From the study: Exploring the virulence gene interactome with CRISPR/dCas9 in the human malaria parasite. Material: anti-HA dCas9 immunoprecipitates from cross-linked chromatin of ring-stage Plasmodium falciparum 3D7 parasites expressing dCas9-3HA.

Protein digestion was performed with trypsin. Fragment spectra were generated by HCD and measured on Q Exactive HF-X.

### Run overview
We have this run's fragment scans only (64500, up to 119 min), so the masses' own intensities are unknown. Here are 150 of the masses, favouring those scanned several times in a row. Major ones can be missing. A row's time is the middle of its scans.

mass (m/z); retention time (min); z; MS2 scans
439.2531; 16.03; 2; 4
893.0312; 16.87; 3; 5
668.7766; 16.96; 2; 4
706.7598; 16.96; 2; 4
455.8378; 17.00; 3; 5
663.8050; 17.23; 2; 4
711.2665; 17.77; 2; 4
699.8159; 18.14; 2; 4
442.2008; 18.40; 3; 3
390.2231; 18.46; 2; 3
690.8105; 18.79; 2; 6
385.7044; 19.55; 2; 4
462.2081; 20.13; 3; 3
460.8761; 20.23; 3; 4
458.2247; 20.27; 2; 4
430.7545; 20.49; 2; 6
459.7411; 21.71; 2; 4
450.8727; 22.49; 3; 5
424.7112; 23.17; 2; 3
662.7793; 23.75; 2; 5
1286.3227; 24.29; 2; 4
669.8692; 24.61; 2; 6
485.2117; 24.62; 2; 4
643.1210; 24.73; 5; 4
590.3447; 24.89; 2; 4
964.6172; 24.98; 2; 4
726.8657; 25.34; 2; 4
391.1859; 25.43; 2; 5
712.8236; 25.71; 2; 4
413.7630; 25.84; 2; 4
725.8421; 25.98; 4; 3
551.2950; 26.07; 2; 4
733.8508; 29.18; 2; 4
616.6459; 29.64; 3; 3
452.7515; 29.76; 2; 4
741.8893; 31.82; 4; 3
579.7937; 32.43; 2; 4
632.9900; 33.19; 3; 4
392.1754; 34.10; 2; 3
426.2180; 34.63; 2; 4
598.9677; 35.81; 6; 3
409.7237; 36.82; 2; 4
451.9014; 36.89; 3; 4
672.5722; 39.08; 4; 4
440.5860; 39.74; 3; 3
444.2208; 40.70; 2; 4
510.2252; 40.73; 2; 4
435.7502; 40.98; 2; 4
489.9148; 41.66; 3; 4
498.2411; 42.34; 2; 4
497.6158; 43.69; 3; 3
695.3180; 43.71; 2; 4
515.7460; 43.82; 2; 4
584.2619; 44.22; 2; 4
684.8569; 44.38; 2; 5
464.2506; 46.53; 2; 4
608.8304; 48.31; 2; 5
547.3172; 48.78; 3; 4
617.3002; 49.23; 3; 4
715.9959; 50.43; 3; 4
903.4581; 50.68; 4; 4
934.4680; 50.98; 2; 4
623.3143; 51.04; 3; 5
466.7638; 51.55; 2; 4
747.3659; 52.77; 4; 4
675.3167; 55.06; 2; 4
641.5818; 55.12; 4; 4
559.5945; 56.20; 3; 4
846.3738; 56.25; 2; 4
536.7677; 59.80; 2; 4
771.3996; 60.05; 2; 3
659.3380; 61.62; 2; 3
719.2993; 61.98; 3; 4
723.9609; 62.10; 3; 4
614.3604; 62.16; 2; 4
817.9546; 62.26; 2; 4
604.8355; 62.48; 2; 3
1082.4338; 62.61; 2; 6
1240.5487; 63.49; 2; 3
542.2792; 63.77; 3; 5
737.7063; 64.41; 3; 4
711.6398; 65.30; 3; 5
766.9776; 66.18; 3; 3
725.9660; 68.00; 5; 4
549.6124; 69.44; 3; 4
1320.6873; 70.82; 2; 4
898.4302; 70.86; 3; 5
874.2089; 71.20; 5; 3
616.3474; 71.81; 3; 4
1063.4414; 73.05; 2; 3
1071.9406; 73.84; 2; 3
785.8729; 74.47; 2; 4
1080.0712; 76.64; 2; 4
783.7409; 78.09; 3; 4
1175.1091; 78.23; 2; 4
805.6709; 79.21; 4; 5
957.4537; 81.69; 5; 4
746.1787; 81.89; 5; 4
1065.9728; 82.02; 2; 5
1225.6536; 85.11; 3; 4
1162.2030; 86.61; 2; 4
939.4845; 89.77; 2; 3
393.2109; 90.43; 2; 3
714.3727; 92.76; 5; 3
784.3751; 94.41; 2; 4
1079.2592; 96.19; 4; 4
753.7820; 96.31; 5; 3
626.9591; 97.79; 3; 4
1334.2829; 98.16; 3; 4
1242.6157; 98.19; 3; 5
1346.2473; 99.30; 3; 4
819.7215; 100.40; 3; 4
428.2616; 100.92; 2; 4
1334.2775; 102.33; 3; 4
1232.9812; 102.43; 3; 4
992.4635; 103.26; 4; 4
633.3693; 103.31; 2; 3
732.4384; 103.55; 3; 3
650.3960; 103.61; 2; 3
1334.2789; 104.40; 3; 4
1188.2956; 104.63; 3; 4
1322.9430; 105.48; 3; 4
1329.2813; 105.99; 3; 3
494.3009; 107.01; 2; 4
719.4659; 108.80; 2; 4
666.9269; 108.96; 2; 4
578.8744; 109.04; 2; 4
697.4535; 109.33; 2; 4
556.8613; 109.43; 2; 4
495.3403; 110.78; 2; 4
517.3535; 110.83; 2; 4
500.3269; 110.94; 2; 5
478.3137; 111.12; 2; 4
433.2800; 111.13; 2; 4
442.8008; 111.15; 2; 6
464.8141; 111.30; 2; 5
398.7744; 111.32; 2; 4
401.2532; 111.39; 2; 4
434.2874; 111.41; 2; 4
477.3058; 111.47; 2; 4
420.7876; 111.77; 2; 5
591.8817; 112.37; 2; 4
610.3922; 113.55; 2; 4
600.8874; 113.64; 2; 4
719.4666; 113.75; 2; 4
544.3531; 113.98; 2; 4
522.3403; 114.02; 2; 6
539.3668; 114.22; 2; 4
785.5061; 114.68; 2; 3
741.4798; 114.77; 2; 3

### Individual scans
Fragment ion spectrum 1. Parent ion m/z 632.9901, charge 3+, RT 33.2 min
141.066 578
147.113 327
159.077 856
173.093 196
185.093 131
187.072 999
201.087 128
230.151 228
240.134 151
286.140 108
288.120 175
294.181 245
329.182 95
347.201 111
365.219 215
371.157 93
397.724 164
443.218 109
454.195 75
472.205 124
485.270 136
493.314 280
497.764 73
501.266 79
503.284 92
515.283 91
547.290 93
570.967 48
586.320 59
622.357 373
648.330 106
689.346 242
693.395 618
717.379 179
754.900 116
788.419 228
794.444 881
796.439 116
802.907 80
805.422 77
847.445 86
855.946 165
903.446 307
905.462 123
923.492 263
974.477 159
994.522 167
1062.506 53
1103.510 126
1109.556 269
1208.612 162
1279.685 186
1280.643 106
Fragment ions: 147.11 [y(1) +K]; 294.18 [y(2) +F]; 365.22 [y(3) +A]; 493.31 [y(4) +K]; 622.36 [y(5) +E]; 693.40 [y(6) +A]; 347.20 [y(6)++]; 794.44 [y(7) +T]; 397.72 [y(7)++]; 923.49 [y(8) +E]; 994.52 [y(9) +A]; 497.76 [y(9)++]; 1109.56 [y(10) +D]; 1208.61 [y(11) +V]; 754.90 [y(14)++ +TKA]; 805.42 [y(15)++ +T]; 855.95 [y(16)++ +T]; 570.97 [y(16)+++]; 187.07 [b(2) +GE]; 288.12 [b(3) +T]; 689.35 [b(7)]; 788.42 [b(8) +V]; 903.45 [b(9) +D]; 974.48 [b(10) +A]; 1103.51 [b(11) +E]; 905.46 [y(8)-H2O]; 847.45 [y(16)-NH3++]; 371.16 [b(4)-H2O]; 472.21 [b(5)-H2O]; 443.22 [b(9)-H2O++]; 159.08 [a(2)]; 173.09 [int. TA]; 201.09 [int. AE]; 230.15 [int. TK]; 286.14 [int. AVD]; 329.18 [int. AEK]
Sequences that fit:
  GETTTKAVDAETAEKAFK, near certain, 99%

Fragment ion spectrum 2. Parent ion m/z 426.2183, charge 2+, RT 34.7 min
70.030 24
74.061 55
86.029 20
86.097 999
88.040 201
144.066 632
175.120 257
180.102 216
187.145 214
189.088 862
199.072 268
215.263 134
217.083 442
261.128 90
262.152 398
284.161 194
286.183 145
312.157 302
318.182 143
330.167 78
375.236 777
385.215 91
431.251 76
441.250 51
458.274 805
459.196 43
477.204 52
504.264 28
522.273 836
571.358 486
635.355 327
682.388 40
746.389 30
Fragment ions: 175.12 [y(1) +R]; 262.15 [y(2) +S]; 375.24 [y(3) +I]; 522.27 [y(4) +M(ox)]; 635.36 [y(5) +L]; 318.18 [y(5)++]; 217.08 [b(2) +DT]; 330.17 [b(3) +L]; 477.20 [b(4) +M(ox)]; 458.27 [y(4)-CH4SO]; 504.26 [y(4)-H2O]; 571.36 [y(5)-CH4SO]; 286.18 [y(5)-CH4SO++]; 199.07 [b(2)-H2O]; 312.16 [b(3)-H2O]; 459.20 [b(4)-H2O]; 88.04 [a(1)]; 189.09 [a(2)]; 261.13 [int. LM(ox)]; 74.06 [immonium T]; 86.10 [immonium L/I]
Sequences that fit:
  DTLM(ox)ISR, near certain, 99%

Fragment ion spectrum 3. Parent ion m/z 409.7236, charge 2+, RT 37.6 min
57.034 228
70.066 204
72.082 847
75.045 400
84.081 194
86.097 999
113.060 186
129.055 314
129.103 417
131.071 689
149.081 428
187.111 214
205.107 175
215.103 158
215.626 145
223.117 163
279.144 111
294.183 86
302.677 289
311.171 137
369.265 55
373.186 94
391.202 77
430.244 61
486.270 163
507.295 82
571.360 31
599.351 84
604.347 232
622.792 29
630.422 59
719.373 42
Fragment ions: 294.18 [y(2) +FK]; 507.30 [y(4) +VN]; 604.35 [y(5) +P]; 302.68 [y(5)++]; 719.37 [y(6) +D]; 215.10 [b(2) +VD]; 129.10 [y(1)-H2O]; 391.20 [y(3)-NH3]; 187.11 [a(2)]; 311.17 [int. PVN]; 70.07 [immonium P]; 72.08 [immonium V]; 84.08 [immonium K-NH3]
Sequences that fit:
  VDPVNFK, very likely, 95%

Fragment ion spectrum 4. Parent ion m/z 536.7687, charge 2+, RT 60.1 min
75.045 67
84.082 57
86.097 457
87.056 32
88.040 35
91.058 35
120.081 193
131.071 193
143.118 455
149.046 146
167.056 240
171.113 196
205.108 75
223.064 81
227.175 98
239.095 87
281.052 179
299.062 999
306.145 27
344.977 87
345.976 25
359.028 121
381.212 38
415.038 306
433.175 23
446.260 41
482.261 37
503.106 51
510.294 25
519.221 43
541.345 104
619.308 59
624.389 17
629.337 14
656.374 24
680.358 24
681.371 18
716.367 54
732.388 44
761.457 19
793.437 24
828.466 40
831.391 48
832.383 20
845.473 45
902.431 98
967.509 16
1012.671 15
Fragment ions: 381.21 [y(3) +FSK]; 482.26 [y(4) +T]; 629.34 [y(5) +F]; 716.37 [y(6) +S]; 831.39 [y(7) +D]; 902.43 [y(8) +A]; 171.11 [b(2) +GL]; 143.12 [a(2)]; 84.08 [immonium K-NH3]; 86.10 [immonium L/I]; 88.04 [immonium D]; 120.08 [immonium F]
Sequences that fit:
  GLADSFTFSK, near certain, 99%

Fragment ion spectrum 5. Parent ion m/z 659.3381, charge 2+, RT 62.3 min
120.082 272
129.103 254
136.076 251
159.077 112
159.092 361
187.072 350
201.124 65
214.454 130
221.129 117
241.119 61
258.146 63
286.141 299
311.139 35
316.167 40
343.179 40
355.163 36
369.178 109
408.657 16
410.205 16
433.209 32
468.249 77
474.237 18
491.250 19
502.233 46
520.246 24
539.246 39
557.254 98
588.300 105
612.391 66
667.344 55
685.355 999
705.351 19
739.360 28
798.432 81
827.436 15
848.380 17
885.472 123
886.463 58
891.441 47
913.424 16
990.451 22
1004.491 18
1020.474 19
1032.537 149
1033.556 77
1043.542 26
Fragment ions: 491.25 [y(4)]; 588.30 [y(5) +P]; 685.36 [y(6) +P]; 343.18 [y(6)++]; 798.43 [y(7) +L]; 885.47 [y(8) +S]; 1032.54 [y(9) +F]; 187.07 [b(2) +DA]; 286.14 [b(3) +V]; 433.21 [b(4) +F]; 520.25 [b(5) +S]; 827.44 [b(8) +LPP]; 129.10 [y(1)-H2O]; 667.34 [y(6)-H2O]; 502.23 [b(5)-H2O]; 159.08 [a(2)]; 258.15 [a(3)]; 201.12 [int. SL]; 410.21 [int. PPTN]; 539.25 [int. PPTNE]; 120.08 [immonium F]
Sequences that fit:
  DAVFSLPPTNEK, near certain, 99%

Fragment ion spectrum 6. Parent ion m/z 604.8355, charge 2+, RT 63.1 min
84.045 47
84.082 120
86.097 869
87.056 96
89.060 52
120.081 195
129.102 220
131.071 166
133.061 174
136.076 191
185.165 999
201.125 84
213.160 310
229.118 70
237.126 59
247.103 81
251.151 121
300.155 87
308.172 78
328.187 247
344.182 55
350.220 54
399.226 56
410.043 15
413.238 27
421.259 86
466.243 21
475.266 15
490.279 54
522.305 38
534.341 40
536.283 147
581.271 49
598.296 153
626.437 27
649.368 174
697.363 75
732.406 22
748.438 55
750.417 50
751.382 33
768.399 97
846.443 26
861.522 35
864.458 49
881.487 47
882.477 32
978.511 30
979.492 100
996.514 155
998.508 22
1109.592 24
Fragment ions: 133.06 [y(1) +N]; 247.10 [y(2) +N]; 598.30 [y(5) +HIT]; 697.36 [y(6) +V]; 768.40 [y(7) +A]; 881.49 [y(8) +L]; 996.51 [y(9) +D]; 1109.59 [y(10) +L]; 213.16 [b(2) +VL]; 328.19 [b(3) +D]; 748.44 [b(7)]; 861.52 [b(8) +I]; 581.27 [y(5)-NH3]; 751.38 [y(7)-NH3]; 864.46 [y(8)-NH3]; 978.51 [y(9)-H2O]; 979.49 [y(9)-NH3]; 185.17 [a(2)]; 201.13 [int. LD-CO]; 229.12 [int. LD]; 251.15 [int. HI]; 300.16 [int. DLA]; 308.17 [int. AVH]; 350.22 [int. VHI]; 399.23 [int. DLAV]; 413.24 [int. LDLA]; 421.26 [int. LAVH]; 466.24 [int. HITN]; 86.10 [immonium L/I]; 87.06 [immonium N]
Sequences that fit:
  VLDLAVHITNN, near certain, 99%

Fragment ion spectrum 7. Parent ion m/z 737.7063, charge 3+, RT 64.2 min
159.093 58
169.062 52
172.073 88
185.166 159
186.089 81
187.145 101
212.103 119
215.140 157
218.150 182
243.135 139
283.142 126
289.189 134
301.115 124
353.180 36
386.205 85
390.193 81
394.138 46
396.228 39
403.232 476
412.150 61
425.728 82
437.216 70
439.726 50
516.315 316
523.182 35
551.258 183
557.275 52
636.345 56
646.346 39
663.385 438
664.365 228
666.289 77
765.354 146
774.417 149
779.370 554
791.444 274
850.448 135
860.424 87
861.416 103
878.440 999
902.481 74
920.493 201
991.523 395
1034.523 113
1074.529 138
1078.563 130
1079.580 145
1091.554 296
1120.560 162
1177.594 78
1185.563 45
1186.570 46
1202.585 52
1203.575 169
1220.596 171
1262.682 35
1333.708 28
Fragment ions: 218.15 [y(2) +AK]; 289.19 [y(3) +A]; 403.23 [y(4) +N]; 516.32 [y(5) +I]; 663.39 [y(6) +F]; 791.44 [y(7) +Q]; 396.23 [y(7)++]; 920.49 [y(8) +E]; 1034.52 [y(9) +N]; 1091.55 [y(10) +G]; 1220.60 [y(11) +E]; 437.22 [b(4)]; 551.26 [b(5) +N]; 779.37 [b(7) +ID]; 390.19 [b(7)++]; 878.44 [b(8) +V]; 439.73 [b(8)++]; 991.52 [b(9) +L]; 1120.56 [b(10) +E]; 1177.59 [b(11) +G]; 386.21 [y(4)-NH3]; 774.42 [y(7)-NH3]; 902.48 [y(8)-H2O]; 1074.53 [y(10)-NH3]; 1202.59 [y(11)-H2O]; 1203.58 [y(11)-NH3]; 860.42 [b(8)-H2O]; 861.42 [b(8)-NH3]; 850.45 [a(8)]; 172.07 [int. GN]; 186.09 [int. NA]; 215.14 [int. LE-CO]; 243.14 [int. LE]; 301.12 [int. EGN]
Sequences that fit:
  LGEHNIDVLEGNEQFINAAK, near certain, 99%

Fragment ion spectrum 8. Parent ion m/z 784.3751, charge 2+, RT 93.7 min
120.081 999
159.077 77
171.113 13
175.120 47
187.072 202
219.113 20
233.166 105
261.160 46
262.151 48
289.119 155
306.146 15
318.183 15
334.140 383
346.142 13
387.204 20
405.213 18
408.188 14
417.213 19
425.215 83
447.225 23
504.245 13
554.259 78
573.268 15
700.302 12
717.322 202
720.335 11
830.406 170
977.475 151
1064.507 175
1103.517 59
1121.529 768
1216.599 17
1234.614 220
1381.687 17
Fragment ions: 175.12 [y(1) +R]; 262.15 [y(2) +S]; 425.22 [y(3) +Y]; 554.26 [y(4) +E]; 717.32 [y(5) +Y]; 830.41 [y(6) +L]; 977.48 [y(7) +F]; 1064.51 [y(8) +S]; 1121.53 [y(9) +G]; 1234.61 [y(10) +L]; 1381.69 [y(11) +F]; 187.07 [b(2) +DA]; 334.14 [b(3) +F]; 447.23 [b(4) +L]; 504.25 [b(5) +G]; 408.19 [y(3)-NH3]; 700.30 [y(5)-NH3]; 1103.52 [y(9)-H2O]; 1216.60 [y(10)-H2O]; 573.27 [b(6)-H2O]; 720.34 [b(7)-H2O]; 159.08 [a(2)]; 306.15 [a(3)]; 171.11 [int. LG]; 219.11 [int. AF]; 233.17 [int. FL-CO]; 261.16 [int. FL]; 318.18 [int. FLG]; 405.21 [int. FLGS]; 120.08 [immonium F]
Sequences that fit:
  DAFLGSFLYEYSR, near certain, 99%

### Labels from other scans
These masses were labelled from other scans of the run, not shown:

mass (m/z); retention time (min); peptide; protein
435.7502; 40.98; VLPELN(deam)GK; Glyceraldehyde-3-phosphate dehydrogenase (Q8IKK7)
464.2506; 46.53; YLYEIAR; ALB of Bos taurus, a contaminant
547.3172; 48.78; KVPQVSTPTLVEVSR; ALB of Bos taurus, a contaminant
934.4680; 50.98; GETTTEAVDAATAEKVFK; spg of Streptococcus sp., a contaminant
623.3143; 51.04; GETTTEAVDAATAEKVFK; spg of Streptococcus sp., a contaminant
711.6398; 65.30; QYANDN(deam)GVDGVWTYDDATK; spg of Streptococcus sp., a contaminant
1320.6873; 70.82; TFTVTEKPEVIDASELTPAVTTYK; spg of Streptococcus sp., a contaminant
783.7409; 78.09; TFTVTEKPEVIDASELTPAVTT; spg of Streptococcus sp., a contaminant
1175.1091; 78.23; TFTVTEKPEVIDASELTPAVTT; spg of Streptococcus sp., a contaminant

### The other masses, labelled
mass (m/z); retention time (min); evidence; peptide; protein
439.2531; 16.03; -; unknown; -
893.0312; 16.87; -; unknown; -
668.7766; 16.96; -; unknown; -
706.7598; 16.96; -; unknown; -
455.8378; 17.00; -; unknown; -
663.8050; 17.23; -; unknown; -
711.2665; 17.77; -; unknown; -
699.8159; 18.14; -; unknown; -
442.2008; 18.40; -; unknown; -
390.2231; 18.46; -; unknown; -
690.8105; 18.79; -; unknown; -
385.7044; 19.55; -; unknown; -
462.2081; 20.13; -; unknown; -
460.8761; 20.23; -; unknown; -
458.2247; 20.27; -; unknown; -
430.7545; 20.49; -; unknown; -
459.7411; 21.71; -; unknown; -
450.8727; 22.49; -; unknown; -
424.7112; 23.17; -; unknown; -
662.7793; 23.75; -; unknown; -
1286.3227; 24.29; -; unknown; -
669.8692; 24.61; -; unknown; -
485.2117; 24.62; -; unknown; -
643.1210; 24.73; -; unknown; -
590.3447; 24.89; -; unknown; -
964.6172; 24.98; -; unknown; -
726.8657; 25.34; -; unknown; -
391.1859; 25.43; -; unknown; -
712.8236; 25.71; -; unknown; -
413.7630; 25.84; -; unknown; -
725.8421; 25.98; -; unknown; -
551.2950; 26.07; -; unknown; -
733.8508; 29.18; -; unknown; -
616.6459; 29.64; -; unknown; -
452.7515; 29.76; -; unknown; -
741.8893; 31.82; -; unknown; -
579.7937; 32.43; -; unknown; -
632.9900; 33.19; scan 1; GETTTKAVDAETAEKAFK; spg of Streptococcus sp., a contaminant
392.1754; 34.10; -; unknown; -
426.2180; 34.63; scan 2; DTLM(ox)ISR; -
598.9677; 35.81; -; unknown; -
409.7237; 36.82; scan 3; VDPVNFK; HBA of Bos taurus (or a close relative), a contaminant
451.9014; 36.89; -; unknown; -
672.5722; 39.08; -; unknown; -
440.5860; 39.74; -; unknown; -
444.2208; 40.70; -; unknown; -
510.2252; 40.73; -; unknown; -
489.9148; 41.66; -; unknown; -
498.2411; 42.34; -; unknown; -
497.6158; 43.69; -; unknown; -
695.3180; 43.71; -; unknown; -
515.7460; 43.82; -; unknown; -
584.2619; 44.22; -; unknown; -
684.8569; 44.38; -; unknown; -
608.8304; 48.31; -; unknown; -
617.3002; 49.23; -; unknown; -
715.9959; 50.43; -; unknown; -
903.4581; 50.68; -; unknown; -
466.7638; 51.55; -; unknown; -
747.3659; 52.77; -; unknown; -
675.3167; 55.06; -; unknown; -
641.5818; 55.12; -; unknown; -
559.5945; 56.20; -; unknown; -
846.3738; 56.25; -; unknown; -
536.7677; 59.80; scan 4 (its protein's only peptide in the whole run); GLADSFTFSK; Regulator of chromosome condensation, putative (Q8I1Q1) (rests on one peptide)
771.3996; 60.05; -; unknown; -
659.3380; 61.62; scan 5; DAVFSLPPTNEK; 40S ribosomal protein S7 (Q8IET7)
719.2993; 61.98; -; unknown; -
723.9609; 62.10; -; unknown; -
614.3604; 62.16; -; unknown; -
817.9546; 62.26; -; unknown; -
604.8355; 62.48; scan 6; VLDLAVHITNN; Glyceraldehyde-3-phosphate dehydrogenase (Q8IKK7)
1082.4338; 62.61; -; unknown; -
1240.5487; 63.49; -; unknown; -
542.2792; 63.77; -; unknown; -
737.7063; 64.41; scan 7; LGEHNIDVLEGNEQFINAAK; Trypsin (P00761) of Sus scrofa, a contaminant
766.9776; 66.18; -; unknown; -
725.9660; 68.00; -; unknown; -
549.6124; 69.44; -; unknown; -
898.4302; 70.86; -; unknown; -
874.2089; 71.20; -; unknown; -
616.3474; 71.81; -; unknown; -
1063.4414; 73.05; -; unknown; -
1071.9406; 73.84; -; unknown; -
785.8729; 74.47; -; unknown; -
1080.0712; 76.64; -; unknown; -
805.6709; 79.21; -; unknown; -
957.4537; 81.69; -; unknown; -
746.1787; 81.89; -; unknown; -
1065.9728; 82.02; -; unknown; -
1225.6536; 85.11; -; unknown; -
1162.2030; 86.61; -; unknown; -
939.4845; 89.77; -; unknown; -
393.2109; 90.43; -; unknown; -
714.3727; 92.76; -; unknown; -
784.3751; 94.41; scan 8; DAFLGSFLYEYSR; ALB of Bos taurus, a contaminant
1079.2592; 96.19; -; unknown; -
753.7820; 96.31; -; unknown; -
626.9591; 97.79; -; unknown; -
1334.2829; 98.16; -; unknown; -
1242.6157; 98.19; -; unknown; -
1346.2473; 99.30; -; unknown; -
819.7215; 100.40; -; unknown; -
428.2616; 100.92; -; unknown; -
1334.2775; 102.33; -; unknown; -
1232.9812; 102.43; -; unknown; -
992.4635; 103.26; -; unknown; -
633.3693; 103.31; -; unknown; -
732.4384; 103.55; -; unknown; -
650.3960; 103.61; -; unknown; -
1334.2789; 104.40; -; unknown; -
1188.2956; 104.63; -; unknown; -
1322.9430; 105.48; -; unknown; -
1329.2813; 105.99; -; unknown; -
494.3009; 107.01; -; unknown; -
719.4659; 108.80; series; likely an ethoxylated polymer, in a series with steps of C2H4O; -
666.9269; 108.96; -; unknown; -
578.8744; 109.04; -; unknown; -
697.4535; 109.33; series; likely an ethoxylated polymer, in a series with steps of C2H4O; -
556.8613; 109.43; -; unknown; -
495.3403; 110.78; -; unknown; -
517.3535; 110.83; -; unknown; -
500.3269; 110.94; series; likely an ethoxylated polymer, in a series with steps of C2H4O; -
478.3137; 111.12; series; likely an ethoxylated polymer, in a series with steps of C2H4O; -
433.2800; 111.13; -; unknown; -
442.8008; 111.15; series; likely an ethoxylated polymer, in a series with steps of C2H4O; -
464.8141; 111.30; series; likely an ethoxylated polymer, in a series with steps of C2H4O; -
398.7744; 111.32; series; likely an ethoxylated polymer, in a series with steps of C2H4O; -
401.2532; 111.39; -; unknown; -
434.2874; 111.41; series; likely an ethoxylated polymer, in a series with steps of C2H4O; -
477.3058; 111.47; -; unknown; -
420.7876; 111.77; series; likely an ethoxylated polymer, in a series with steps of C2H4O; -
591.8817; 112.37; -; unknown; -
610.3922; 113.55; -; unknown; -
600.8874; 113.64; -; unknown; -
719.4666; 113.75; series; likely an ethoxylated polymer, in a series with steps of C2H4O; -
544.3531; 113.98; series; likely an ethoxylated polymer, in a series with steps of C2H4O; -
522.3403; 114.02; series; likely an ethoxylated polymer, in a series with steps of C2H4O; -
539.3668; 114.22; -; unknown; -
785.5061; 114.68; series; likely an ethoxylated polymer, in a series with steps of C2H4O; -
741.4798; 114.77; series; likely an ethoxylated polymer, in a series with steps of C2H4O; -

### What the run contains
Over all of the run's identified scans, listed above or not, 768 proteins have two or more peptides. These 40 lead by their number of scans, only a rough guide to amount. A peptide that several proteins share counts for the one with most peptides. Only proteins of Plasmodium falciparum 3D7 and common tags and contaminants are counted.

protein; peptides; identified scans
Immunoglobulin G-binding protein G (spg, P06654, Streptococcus sp.), a common contaminant; 113; 1020
Hemoglobin subunit alpha (HBA, P01966, Bos taurus), a common contaminant; 23; 171
Complement C3 (C3, Q2UVX4, Bos taurus), a common contaminant; 92; 167
Alpha-2-macroglobulin (A2M, Q7SIH1, Bos taurus), a common contaminant; 61; 143
Merozoite surface protein 1 (MSP1, Q8I0U8); 95; 139
Albumin (ALB, P02769, Bos taurus), a common contaminant; 34; 93
Glyceraldehyde-3-phosphate dehydrogenase (PF3D7_1462800, Q8IKK7); 29; 87
Elongation factor 1-alpha (PF3D7_1357000, Q8I0P6); 38; 84
Hemoglobin subunit beta (HBB, P02070, Bos taurus), a common contaminant; 16; 79
Keratin, type II cytoskeletal 1 (KRT1, P04264, Homo sapiens), a common contaminant; 42; 73
High molecular weight rhoptry protein 2 (RhopH2, C0H571); 50; 66
Apolipoprotein A-I (APOA1, P15497, Bos taurus), a common contaminant; 37; 57
Histone H2B (PF3D7_1105100, Q8IIV1); 19; 57
Heat shock 70 kDa protein (P11144); 31; 54
PRE-binding protein (PF3D7_1011800, Q8IJS7); 40; 53
Keratin, type I cytoskeletal 10 (KRT10, P13645, Homo sapiens), a common contaminant; 34; 53
Inter-alpha-trypsin inhibitor heavy chain H4 (ITIH4, Q3T052, Bos taurus), a common contaminant; 30; 52
Keratin, type II cytoskeletal 2 epidermal (KRT2, P35908, Homo sapiens), a common contaminant; 29; 52
Histone H4 (PF3D7_1105000, Q8IIV2); 15; 52
Rhoptry neck protein 3 (PF3D7_1252100, Q8I4R5); 45; 51
Gelsolin (GSN, Q3SX14, Bos taurus), a common contaminant; 30; 51
Rhoptry protein (PF3D7_1229300, Q8I5C6); 40; 50
Endoplasmic reticulum chaperone BIP (PF3D7_0917900, Q8I2X4); 33; 47
Actin-1 (ACT1, Q8I4X0); 26; 47
Heat shock protein 101 (PF3D7_1116800, Q8IIJ8); 37; 46
Alpha-1-antiproteinase (SERPINA1, P34955, Bos taurus), a common contaminant; 24; 46
Heat shock protein 70 (PF3D7_1134000, Q8II24); 30; 42
Antithrombin-III (SERPINC1, P41361, Bos taurus), a common contaminant; 22; 42
Rhoptry-associated protein 1 (PF3D7_1410400, Q8ILZ1); 28; 40
Keratin, type I cytoskeletal 9 (KRT9, P35527, Homo sapiens), a common contaminant; 26; 39
Glideosome-associated connector (PF3D7_1361800, A0A5K1K8J3); 34; 38
Polyadenylate-binding protein (PF3D7_1224300, Q8I5H4); 24; 37
Cytoadherence-linked asexual protein 3.1 (CLAG3.1, O77310); 29; 35
Heat shock protein 90 (PF3D7_0708400, Q8IC05); 26; 35
RNA helicase (PF3D7_1468700, Q8IKF0); 20; 34
RNA-binding protein, putative (PF3D7_1110400, Q8IIQ7); 28; 32
Elongation factor 2 (PF3D7_1451100, Q8IKW5); 27; 32
Phosphoglycerate kinase (PGK, P27362); 24; 32
GTP-binding nuclear protein Ran (P38545); 21; 31
Cytoadherence linked asexual protein 9 (PF3D7_0935800, Q8I2G2); 26; 30